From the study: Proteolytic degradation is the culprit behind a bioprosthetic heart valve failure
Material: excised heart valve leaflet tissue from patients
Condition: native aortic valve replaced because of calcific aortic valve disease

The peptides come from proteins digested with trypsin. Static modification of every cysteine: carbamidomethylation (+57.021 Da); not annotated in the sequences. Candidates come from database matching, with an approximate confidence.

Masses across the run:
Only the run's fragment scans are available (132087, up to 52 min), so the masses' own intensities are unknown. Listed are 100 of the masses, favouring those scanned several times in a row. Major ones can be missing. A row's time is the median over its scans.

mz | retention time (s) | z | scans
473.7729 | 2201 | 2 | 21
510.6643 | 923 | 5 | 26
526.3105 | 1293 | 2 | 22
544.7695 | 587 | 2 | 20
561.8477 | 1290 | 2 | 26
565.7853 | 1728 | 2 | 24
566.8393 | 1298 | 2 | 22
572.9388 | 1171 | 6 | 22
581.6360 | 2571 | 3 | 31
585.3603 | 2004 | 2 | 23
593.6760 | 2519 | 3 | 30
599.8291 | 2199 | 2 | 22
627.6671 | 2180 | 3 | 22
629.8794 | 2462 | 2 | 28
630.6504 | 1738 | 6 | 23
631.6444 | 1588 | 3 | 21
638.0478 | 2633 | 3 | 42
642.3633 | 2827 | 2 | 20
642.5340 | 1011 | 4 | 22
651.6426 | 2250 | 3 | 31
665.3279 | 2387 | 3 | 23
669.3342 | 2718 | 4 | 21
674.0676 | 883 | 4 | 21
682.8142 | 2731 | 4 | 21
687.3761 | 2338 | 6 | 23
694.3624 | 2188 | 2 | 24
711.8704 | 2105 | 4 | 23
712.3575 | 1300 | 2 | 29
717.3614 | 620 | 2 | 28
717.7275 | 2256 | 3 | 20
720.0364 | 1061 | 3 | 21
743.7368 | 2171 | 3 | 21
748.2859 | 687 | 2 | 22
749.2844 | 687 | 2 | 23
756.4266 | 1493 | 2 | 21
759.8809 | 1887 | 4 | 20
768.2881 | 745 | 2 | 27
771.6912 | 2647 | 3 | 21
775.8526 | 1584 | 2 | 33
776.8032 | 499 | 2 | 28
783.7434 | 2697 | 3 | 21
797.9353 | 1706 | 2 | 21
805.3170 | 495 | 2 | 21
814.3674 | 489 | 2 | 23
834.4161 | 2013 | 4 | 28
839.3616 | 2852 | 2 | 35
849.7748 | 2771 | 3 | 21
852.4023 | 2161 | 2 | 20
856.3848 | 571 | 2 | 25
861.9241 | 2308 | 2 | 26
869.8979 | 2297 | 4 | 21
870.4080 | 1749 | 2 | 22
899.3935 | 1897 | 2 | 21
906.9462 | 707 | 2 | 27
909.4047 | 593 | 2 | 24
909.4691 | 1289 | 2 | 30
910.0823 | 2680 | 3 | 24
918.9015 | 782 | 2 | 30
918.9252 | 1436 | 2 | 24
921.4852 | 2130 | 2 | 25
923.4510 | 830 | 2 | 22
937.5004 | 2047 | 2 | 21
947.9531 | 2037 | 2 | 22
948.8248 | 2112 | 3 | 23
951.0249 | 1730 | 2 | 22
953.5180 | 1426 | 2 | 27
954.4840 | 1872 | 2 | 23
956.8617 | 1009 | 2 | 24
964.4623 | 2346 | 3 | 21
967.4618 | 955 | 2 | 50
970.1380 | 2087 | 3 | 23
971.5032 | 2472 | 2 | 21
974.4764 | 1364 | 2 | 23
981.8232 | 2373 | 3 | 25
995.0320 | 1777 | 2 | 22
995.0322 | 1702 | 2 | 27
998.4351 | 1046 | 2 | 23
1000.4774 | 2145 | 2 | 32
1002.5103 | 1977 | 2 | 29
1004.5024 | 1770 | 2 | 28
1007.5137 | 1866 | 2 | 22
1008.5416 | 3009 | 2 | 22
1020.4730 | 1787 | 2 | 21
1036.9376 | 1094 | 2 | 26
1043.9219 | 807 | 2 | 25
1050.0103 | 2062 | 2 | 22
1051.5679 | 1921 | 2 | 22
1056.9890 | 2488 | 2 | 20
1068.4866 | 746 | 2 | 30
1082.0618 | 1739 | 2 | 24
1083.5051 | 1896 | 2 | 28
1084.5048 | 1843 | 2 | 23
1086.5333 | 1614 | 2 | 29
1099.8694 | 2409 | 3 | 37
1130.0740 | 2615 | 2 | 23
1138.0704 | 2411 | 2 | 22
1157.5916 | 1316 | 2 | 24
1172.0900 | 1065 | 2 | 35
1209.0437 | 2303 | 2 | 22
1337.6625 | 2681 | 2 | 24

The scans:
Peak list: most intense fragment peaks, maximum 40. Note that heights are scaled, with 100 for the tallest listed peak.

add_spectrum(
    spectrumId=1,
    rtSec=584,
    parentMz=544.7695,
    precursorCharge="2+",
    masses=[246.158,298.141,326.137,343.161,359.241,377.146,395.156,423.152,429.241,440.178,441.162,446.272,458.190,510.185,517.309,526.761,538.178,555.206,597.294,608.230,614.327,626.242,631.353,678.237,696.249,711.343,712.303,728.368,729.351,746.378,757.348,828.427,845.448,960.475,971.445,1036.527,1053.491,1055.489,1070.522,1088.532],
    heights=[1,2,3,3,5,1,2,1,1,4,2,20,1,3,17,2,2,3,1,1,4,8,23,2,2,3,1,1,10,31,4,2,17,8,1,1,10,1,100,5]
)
Matches:
1. QDVDNASLAR | 99%
From: Vimentin (VIM, P08670)
Matched peaks: 746.378 is y7, 631.353 is y6, 446.272 is y4, 845.448 is y8, 517.309 is y5, 729.351 is y7-NH3, 960.475 is y9, 626.242 is b6-NH3, 359.241 is y3, 1088.532 is precursor, 614.327 is y6-NH3, 440.178 is b4-H2O, 555.206 is b5-NH3, 343.161 is b3, 326.137 is b3-NH3, 828.427 is y8-NH3, 441.162 is b4-NH3, 728.368 is y7-H2O, 429.241 is y4-NH3, 458.190 is b4, 246.158 is y2

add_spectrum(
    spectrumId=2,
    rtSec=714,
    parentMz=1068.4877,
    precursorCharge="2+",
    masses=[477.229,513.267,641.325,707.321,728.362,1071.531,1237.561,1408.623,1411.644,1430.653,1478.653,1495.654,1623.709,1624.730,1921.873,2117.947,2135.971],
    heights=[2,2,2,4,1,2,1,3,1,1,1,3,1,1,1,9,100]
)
Matches:
1. VDNALQSGNSQESVTEQDSK | 90%
From: Immunoglobulin kappa light chain (P0DOX7) (or a close relative)
Matched peaks: 2135.971 is precursor, 707.321 is y6, 1495.654 is y14, 1408.623 is y13, 641.325 is b6, 477.229 is y4, 513.267 is b5, 1237.561 is y11, 1411.644 is b14-H2O, 1921.873 is y18, 728.362 is b7, 1623.709 is y15

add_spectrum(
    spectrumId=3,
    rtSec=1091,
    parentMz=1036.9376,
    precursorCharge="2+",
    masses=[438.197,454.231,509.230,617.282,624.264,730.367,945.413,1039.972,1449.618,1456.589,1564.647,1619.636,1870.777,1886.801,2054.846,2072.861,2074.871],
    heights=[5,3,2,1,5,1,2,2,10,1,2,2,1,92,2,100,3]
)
Matches:
1. DAPPQDPSCCSGALYYGSK | 90%
From: Inter-alpha-trypsin inhibitor heavy chain H2 (ITIH2, P19823)
Matched peaks: 2072.861 is precursor, 1886.801 is y17, 1449.618 is y13, 624.264 is b6, 438.197 is internal PPQD, 454.231 is y4, 1564.647 is y14, 1619.636 is b15, 509.230 is b5, 1456.589 is b14, 617.282 is y5, 730.367 is y6

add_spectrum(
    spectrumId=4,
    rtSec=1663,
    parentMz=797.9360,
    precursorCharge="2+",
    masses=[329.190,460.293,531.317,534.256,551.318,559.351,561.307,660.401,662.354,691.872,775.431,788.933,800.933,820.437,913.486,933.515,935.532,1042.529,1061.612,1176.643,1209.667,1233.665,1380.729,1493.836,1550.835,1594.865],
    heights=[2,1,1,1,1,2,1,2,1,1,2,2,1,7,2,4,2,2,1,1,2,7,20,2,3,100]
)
Matches:
1. TKEQLGYIVFSGPR | 75%
2. VTAFLKWIDRSMK | 5%
3. something else | 20%
More than one peptide fits the precursor and some of the fragments.
From: Insulin-degrading enzyme (IDE, P14735), if the peptide is right
Matched peaks under the best match: 933.515 is b8, 1493.836 is y13, 788.933 is precursor-H2O++, 329.190 is y3, 775.431 is y7, 662.354 is y6

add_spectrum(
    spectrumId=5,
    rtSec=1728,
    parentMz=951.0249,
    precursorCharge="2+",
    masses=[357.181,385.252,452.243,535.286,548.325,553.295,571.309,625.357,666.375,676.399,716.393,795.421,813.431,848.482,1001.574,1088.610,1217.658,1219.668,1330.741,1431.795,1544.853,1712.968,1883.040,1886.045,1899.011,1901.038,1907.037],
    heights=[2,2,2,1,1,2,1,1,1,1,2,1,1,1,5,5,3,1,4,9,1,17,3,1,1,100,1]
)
Matches:
1. STPAITLESPDIKYPLR | 99%
From: NADH-cytochrome b5 reductase 3 (CYB5R3, P00387)
Matched peaks: 1901.038 is precursor, 1712.968 is y15, 1431.795 is y12, 1088.610 is y9, 1001.574 is y8, 1330.741 is y11, 1217.658 is y10, 716.393 is y12++, 553.295 is b6-H2O, 357.181 is b4, 385.252 is y3, 452.243 is b5-H2O, 795.421 is b8-H2O, 625.357 is internal PAITLE, 571.309 is b6, 813.431 is b8, 666.375 is b7-H2O, 548.325 is y4, 848.482 is y15-NH3++, 1544.853 is y13

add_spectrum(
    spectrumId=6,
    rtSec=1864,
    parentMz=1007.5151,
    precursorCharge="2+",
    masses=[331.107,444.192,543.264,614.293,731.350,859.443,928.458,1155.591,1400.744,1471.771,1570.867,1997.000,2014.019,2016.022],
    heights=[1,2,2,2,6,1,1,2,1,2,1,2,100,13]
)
Matches:
1. (+42.01)-ACGLVASNLNLKPGECLR | 90%
From: Galectin-1 (LGALS1, P09382)
Matched peaks: 2014.019 is precursor, 731.350 is y6, 1471.771 is y13, 444.192 is b4, 543.264 is b5, 1155.591 is b11, 614.293 is b6, 1400.744 is y12, 928.458 is b9, 1570.867 is y14, 859.443 is y7, 331.107 is b3

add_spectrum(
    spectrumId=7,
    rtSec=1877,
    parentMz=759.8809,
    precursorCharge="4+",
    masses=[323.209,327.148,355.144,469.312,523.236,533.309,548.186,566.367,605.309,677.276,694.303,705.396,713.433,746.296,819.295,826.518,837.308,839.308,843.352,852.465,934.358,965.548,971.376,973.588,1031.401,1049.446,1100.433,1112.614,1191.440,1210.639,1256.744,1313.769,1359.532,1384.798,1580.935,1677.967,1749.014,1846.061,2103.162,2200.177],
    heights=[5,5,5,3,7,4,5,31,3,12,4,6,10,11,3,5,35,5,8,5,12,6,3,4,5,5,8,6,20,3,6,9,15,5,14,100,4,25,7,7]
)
Matches:
1. KCCVECPPCPAPPVAGPSVFLFPPKPK | 99%
From: Immunoglobulin heavy constant gamma 2 (IGHG2, P01859)
Matched peaks: 1677.967 is y16, 837.308 is b6, 566.367 is y5, 1846.061 is y18, 1191.440 is b9, 1359.532 is b11, 1580.935 is y15, 934.358 is b7, 677.276 is b5, 713.433 is y6, 1313.769 is y12, 2103.162 is y20, 2200.177 is y21, 523.236 is internal PPCPA, 1256.744 is y11, 1031.401 is b8, 1384.798 is y13, 826.518 is y7, 323.209 is internal PPK, 355.144 is internal CPP, 533.309 is internal PAPPVA, 1749.014 is y17, 973.588 is y8, 469.312 is y4, 819.295 is b6-H2O

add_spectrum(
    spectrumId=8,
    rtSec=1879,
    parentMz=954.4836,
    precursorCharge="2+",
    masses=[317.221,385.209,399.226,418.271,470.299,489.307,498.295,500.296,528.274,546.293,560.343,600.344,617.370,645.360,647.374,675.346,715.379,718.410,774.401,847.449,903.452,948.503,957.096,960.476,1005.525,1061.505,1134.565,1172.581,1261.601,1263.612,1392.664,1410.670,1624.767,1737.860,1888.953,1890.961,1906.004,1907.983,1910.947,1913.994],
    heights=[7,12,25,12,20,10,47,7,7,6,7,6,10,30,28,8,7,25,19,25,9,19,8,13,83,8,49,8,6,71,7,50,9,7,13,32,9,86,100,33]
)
Matches:
1. AVLDVFEEGTEASAATAVK | 99%
From: Alpha-1-antichymotrypsin (SERPINA3, P01011)
Matched peaks: 1005.525 is y11, 1263.612 is y13, 1410.670 is y14, 1134.565 is y12, 498.295 is b5, 645.360 is b6, 647.374 is y7, 718.410 is y8, 399.226 is b4, 847.449 is y9, 470.299 is a5, 774.401 is b7, 948.503 is y10, 960.476 is b9, 418.271 is y4, 489.307 is y5, 617.370 is a6, 1624.767 is y16, 903.452 is b8, 1061.505 is b10, 1737.860 is y17, 1392.664 is y14-H2O, 560.343 is y6, 317.221 is y3, 1261.601 is b12

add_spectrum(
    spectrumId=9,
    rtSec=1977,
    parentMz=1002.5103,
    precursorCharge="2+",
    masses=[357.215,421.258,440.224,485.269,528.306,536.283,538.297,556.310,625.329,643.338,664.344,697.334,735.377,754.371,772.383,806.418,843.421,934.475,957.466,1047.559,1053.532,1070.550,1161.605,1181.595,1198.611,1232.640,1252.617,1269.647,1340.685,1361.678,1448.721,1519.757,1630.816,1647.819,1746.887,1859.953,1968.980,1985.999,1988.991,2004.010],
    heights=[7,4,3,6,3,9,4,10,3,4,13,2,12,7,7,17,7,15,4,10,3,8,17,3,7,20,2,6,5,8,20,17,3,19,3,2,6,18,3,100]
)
Matches:
1. GSLVQASEANLQAAQDFVR | 99%
From: Inter-alpha-trypsin inhibitor heavy chain H1 (ITIH1, P19827)
Matched peaks: 2004.010 is precursor, 1448.721 is y13, 1232.640 is y11, 1647.819 is y15, 806.418 is y7, 1519.757 is y14, 1161.605 is y10, 934.475 is y8, 664.344 is y5, 735.377 is y6, 1047.559 is y9, 556.310 is b6, 536.283 is y4, 1070.550 is b11, 1361.678 is y12, 754.371 is b8-H2O, 843.421 is b9, 1198.611 is b12, 357.215 is b4, 772.383 is b8, 1269.647 is b13, 485.269 is b5, 1340.685 is b14, 957.466 is b10, 538.297 is b6-H2O, 643.338 is b7, 421.258 is y3, 625.329 is b7-H2O, 1053.532 is b11-NH3, 1746.887 is y16, 1181.595 is b12-NH3, 1252.617 is b13-NH3, 1859.953 is y17

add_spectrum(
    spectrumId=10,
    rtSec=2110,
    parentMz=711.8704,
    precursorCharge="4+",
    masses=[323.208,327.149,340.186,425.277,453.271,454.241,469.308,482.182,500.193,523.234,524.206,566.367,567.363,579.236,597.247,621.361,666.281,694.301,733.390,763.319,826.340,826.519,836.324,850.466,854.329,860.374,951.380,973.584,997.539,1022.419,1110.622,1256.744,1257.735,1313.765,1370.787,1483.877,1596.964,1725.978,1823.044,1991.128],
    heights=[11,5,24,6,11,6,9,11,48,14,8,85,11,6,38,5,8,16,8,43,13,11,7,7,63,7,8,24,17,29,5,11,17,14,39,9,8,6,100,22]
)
Matches:
1. THTCPPCPAPELLGGPSVFLFPPKPK | 95%
From: Immunoglobulin gamma-1 heavy chain (P0DOX5) (or a close relative)
Matched peaks: 1823.044 is y17, 566.367 is y5, 854.329 is b7, 500.193 is b4, 1370.787 is y13, 597.247 is b5, 1022.419 is b9, 973.584 is y8, 340.186 is internal PEL, 1991.128 is y19, 694.301 is b6, 523.234 is internal PPCPA, 1313.765 is y12, 826.340 is a7, 323.208 is internal PPK, 1256.744 is y11, 826.519 is y7, 453.271 is internal PELL, 482.182 is b4-H2O, 1483.877 is y14, 469.308 is y4, 951.380 is b8, 1596.964 is y15, 836.324 is b7-H2O, 1725.978 is y16, 579.236 is b5-H2O, 621.361 is internal PAPELL

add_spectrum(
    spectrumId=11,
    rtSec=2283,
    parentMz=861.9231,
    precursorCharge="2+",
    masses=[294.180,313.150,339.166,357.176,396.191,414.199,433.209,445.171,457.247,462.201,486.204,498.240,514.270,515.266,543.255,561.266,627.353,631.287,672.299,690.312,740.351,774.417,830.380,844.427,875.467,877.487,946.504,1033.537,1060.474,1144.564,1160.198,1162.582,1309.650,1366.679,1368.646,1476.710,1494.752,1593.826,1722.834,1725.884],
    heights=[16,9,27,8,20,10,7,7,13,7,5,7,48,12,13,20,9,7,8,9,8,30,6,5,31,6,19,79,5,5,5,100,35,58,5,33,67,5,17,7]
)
Matches:
1. EVQGFESATFLGYFK | 99%
From: Gelsolin (GSN, P06396)
Matched peaks: 1162.582 is y10, 1033.537 is y9, 1494.752 is y13, 1366.679 is y12, 514.270 is y4, 1309.650 is y11, 1476.710 is y13-H2O, 875.467 is y7, 774.417 is y6, 339.166 is b3-H2O, 561.266 is b5, 396.191 is b4-H2O, 946.504 is y8, 1722.834 is precursor, 294.180 is y2, 543.255 is b5-H2O, 457.247 is y3, 414.199 is b4, 627.353 is y5, 690.312 is b6, 357.176 is b3, 672.299 is b6-H2O, 462.201 is internal QGFE, 830.380 is b8-H2O, 1144.564 is y10-H2O

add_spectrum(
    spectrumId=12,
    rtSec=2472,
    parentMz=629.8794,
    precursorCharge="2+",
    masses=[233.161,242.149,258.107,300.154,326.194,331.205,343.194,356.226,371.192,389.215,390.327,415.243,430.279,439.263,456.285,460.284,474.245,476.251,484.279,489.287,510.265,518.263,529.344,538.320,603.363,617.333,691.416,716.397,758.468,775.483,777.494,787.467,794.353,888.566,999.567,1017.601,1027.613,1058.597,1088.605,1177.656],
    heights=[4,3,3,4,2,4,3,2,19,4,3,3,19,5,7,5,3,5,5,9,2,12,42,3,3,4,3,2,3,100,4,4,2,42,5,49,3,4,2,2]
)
Matches:
1. AGIEIFVVVVGR | 99%
From: Collagen alpha-1(VI) chain (COL6A1, P12109)
Matched peaks: 775.483 is y7, 1017.601 is y9, 888.566 is y8, 529.344 is y5, 430.279 is y4, 371.192 is b4, 484.279 is b5, 331.205 is y3, 300.154 is internal GIE, 242.149 is b3, 758.468 is y7-NH3, 1027.613 is b10, 343.194 is a4

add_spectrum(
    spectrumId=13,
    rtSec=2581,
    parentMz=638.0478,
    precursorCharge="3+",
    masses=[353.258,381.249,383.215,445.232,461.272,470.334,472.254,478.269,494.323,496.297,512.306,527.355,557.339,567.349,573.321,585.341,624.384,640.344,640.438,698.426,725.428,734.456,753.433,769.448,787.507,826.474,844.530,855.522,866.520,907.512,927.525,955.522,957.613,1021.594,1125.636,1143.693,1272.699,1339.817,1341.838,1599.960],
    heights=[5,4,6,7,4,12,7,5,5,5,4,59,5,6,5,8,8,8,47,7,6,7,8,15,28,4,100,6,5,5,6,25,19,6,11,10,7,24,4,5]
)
Matches:
1. TTIEKPVWLGFLGPIIK | 99%
From: Ceruloplasmin (CP, P00450)
Matched peaks: 844.530 is y8, 527.355 is y5, 640.438 is y6, 787.507 is y7, 955.522 is b8, 1339.817 is y12, 957.613 is y9, 769.448 is b7, 470.334 is y4, 1125.636 is b10, 1143.693 is y10, 1272.699 is b11, 734.456 is y13++, 445.232 is b4, 855.522 is y15++, 927.525 is a8, 573.321 is b5, 478.269 is b8++, 381.249 is internal LGPI

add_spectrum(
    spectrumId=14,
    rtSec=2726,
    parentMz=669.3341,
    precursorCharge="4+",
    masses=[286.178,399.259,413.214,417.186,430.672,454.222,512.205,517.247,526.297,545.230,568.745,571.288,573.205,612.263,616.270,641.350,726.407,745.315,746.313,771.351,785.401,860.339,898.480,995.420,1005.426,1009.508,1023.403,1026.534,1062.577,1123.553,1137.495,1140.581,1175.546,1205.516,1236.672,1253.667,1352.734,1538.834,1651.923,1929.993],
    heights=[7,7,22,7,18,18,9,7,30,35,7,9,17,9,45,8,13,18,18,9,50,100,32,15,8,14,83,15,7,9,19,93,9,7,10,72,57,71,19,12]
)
Matches:
1. RMPCAEDYLSVVLNQLCVLHEK | 99%
From: Albumin (ALB, P02768)
Matched peaks: 860.339 is b7, 1140.581 is y9, 1023.403 is b8, 1253.667 is y10, 1538.834 is y13, 1352.734 is y11, 785.401 is y6, 616.270 is b5, 545.230 is b4, 898.480 is y7, 526.297 is y4, 413.214 is y3, 1651.923 is y14, 745.315 is b6, 430.672 is b7++, 1026.534 is y8, 1009.508 is y8-NH3, 726.407 is y12++, 1929.993 is y16, 512.205 is b8++, 612.263 is b10++, 1123.553 is y9-NH3, 399.259 is internal LSVV, 1205.516 is b10-H2O, 286.178 is internal SVV, 568.745 is b9++

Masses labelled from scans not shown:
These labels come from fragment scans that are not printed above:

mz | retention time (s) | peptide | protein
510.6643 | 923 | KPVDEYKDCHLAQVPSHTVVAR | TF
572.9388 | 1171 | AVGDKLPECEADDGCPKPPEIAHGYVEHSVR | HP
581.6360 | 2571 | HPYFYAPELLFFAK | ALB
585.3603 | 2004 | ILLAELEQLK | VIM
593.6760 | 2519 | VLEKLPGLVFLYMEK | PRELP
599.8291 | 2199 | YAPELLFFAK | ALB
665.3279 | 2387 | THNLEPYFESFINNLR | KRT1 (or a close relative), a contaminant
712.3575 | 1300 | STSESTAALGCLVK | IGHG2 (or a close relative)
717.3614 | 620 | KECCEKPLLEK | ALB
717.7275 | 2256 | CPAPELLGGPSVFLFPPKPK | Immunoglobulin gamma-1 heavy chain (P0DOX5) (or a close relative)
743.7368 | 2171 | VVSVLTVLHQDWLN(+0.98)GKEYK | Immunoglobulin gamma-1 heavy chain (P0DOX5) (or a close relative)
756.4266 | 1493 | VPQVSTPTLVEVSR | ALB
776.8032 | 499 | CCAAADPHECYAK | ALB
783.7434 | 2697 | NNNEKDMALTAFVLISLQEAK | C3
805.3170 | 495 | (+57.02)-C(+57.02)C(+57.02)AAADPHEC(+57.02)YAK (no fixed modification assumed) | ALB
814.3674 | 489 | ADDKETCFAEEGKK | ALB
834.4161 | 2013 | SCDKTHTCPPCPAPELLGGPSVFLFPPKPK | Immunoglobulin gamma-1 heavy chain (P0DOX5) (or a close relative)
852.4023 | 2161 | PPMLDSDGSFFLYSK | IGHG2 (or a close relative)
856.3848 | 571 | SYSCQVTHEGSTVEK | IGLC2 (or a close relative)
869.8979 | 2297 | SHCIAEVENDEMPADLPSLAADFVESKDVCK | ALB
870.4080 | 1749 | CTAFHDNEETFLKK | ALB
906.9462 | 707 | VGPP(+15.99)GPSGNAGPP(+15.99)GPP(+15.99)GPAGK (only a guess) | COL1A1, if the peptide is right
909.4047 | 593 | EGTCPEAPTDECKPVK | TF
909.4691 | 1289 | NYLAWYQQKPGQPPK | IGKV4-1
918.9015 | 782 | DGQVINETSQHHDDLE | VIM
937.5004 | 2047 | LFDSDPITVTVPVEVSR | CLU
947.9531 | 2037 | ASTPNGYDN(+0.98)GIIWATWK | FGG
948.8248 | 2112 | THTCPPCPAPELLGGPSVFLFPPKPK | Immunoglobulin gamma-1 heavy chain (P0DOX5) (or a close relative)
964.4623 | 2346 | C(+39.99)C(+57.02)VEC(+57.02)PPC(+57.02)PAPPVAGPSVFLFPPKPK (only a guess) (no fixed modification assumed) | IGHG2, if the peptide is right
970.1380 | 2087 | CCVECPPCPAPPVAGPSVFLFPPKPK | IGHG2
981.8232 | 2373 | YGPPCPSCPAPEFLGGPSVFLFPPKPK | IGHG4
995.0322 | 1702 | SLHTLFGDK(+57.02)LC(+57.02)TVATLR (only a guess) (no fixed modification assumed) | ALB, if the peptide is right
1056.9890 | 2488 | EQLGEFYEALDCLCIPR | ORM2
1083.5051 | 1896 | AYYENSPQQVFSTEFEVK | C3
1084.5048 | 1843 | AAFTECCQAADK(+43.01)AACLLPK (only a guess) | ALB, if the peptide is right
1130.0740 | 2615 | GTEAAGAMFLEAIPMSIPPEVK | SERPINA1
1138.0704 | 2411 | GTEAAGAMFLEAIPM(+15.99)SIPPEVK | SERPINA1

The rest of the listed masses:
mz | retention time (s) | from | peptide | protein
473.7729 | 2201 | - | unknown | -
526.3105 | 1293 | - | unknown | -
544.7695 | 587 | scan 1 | QDVDNASLAR | VIM
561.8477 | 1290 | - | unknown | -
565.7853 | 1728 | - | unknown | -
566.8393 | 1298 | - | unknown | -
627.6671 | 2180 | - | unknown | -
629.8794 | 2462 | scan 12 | AGIEIFVVVVGR | COL6A1
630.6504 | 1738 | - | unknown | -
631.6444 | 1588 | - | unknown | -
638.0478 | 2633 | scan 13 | TTIEKPVWLGFLGPIIK | CP
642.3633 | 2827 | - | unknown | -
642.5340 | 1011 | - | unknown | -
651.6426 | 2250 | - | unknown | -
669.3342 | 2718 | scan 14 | RMPCAEDYLSVVLNQLCVLHEK | ALB
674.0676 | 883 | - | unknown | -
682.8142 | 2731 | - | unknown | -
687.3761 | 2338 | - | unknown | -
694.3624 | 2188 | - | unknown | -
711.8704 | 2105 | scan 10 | THTCPPCPAPELLGGPSVFLFPPKPK | Immunoglobulin gamma-1 heavy chain (P0DOX5) (or a close relative)
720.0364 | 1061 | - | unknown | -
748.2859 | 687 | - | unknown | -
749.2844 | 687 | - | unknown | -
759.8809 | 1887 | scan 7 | KCCVECPPCPAPPVAGPSVFLFPPKPK | IGHG2
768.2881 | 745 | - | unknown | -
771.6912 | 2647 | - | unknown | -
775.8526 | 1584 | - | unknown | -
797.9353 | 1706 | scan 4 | TKEQLGYIVFSGPR (uncertain) | IDE, if the peptide is right
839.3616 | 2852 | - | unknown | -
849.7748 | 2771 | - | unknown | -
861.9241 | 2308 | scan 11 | EVQGFESATFLGYFK | GSN
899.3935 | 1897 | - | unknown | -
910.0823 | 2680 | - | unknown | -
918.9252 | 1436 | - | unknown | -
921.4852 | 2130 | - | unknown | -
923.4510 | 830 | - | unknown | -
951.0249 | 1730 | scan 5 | STPAITLESPDIKYPLR | CYB5R3
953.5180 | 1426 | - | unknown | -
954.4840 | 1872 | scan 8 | AVLDVFEEGTEASAATAVK | SERPINA3
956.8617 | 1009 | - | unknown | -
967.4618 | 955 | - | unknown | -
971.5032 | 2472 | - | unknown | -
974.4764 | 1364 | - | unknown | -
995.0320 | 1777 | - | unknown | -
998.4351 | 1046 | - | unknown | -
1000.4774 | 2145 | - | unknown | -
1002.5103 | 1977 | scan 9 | GSLVQASEANLQAAQDFVR | ITIH1
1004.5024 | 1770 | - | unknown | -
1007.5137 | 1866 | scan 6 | (+42.01)-ACGLVASNLNLKPGECLR | LGALS1
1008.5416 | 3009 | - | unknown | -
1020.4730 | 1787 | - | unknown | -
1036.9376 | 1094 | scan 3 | DAPPQDPSCCSGALYYGSK | ITIH2
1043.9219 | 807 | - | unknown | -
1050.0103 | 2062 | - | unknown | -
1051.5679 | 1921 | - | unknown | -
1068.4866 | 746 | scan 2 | VDNALQSGNSQESVTEQDSK | Immunoglobulin kappa light chain (P0DOX7) (or a close relative)
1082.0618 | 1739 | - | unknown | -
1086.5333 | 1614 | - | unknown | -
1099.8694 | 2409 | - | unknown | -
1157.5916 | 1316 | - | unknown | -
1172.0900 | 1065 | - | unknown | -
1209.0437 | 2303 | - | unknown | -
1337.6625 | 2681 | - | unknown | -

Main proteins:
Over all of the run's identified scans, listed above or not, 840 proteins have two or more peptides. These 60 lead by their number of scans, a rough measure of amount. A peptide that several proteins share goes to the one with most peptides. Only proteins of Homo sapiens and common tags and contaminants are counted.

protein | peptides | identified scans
Albumin (ALB, P02768) | 316 | 5997
Serotransferrin (TF, P02787) | 110 | 1574
Vimentin (VIM, P08670) | 110 | 1342
Complement C3 (C3, P01024) | 184 | 1176
Immunoglobulin gamma-1 heavy chain (P0DOX5) | 70 | 1030
Immunoglobulin heavy constant gamma 2 (IGHG2, P01859) | 35 | 710
Immunoglobulin kappa light chain (P0DOX7) | 38 | 706
Complement C4-A (C4A, P0C0L4) | 123 | 696
Alpha-1-antitrypsin (SERPINA1, P01009) | 62 | 656
Apolipoprotein A-I (APOA1, P02647) | 63 | 571
Alpha-2-macroglobulin (A2M, P01023) | 89 | 539
Neuroblast differentiation-associated protein AHNAK (AHNAK, Q09666) | 195 | 498
Hemopexin (HPX, P02790) | 46 | 481
Collagen alpha-3(VI) chain (COL6A3, P12111) | 125 | 459
Inter-alpha-trypsin inhibitor heavy chain H1 (ITIH1, P19827) | 40 | 428
Complement factor H (CFH, P08603) | 75 | 408
Apolipoprotein B-100 (APOB, P04114) | 147 | 391
Haptoglobin (HP, P00738) | 39 | 359
Basement membrane-specific heparan sulfate proteoglycan core protein (HSPG2, P98160) | 115 | 331
Fibrinogen beta chain (FGB, P02675) | 45 | 324
Prolargin (PRELP, P51888) | 35 | 322
Actin, cytoplasmic 2 (ACTG1, P63261) | 30 | 321
Fibrinogen gamma chain (FGG, P02679) | 35 | 315
Ceruloplasmin (CP, P00450) | 59 | 310
Versican core protein (VCAN, P13611) | 41 | 284
Clusterin (CLU, P10909) | 41 | 281
Alpha-actinin-1 (ACTN1, P12814) | 69 | 275
Complement C5 (C5, P01031) | 68 | 272
Collagen alpha-1(VI) chain (COL6A1, P12109) | 48 | 270
Periostin (POSTN, Q15063) | 58 | 265
Immunoglobulin lambda constant 2 (IGLC2, P0DOY2) (or a close relative) | 21 | 259
Biglycan (BGN, P21810) | 36 | 250
Fibronectin (FN1, P02751) | 67 | 241
Fibrinogen alpha chain (FGA, P02671) | 47 | 237
Plasminogen (PLG, P00747) | 54 | 223
Inter-alpha-trypsin inhibitor heavy chain H2 (ITIH2, P19823) | 37 | 223
Tenascin-X (TNXB, P22105) | 85 | 221
Inter-alpha-trypsin inhibitor heavy chain H4 (ITIH4, Q14624) | 45 | 219
Gelsolin (GSN, P06396) | 35 | 216
Alpha-1-antichymotrypsin (SERPINA3, P01011) | 29 | 206
Apolipoprotein A-IV (APOA4, P06727) | 49 | 190
Antithrombin-III (SERPINC1, P01008) | 37 | 185
Immunoglobulin heavy constant alpha 1 (IGHA1, P01876) | 20 | 184
Transthyretin (TTR, P02766) | 24 | 181
Complement factor B (CFB, P00751) | 41 | 178
Vitronectin (VTN, P04004) | 25 | 178
Beta-2-glycoprotein 1 (APOH, P02749) | 25 | 175
Alpha-1-acid glycoprotein 1 (ORM1, P02763) | 15 | 165
Vitamin D-binding protein (GC, P02774) | 29 | 164
Immunoglobulin heavy constant mu (IGHM, P01871) | 20 | 154
Spectrin alpha chain, non-erythrocytic 1 (SPTAN1, Q13813) | 64 | 152
Clathrin heavy chain 1 (CLTC, Q00610) | 52 | 148
Alpha-1B-glycoprotein (A1BG, P04217) | 26 | 145
Collagen alpha-2(VI) chain (COL6A2, P12110) | 32 | 143
Keratin, type II cytoskeletal 1 (KRT1, P04264), a common contaminant | 28 | 133
Hemoglobin subunit beta (HBB, P68871) | 24 | 132
Glyceraldehyde-3-phosphate dehydrogenase (GAPDH, P04406) | 24 | 131
Plectin (PLEC, Q15149) | 69 | 124
Vinculin (VCL, P18206) | 41 | 121
Galectin-1 (LGALS1, P09382) | 16 | 121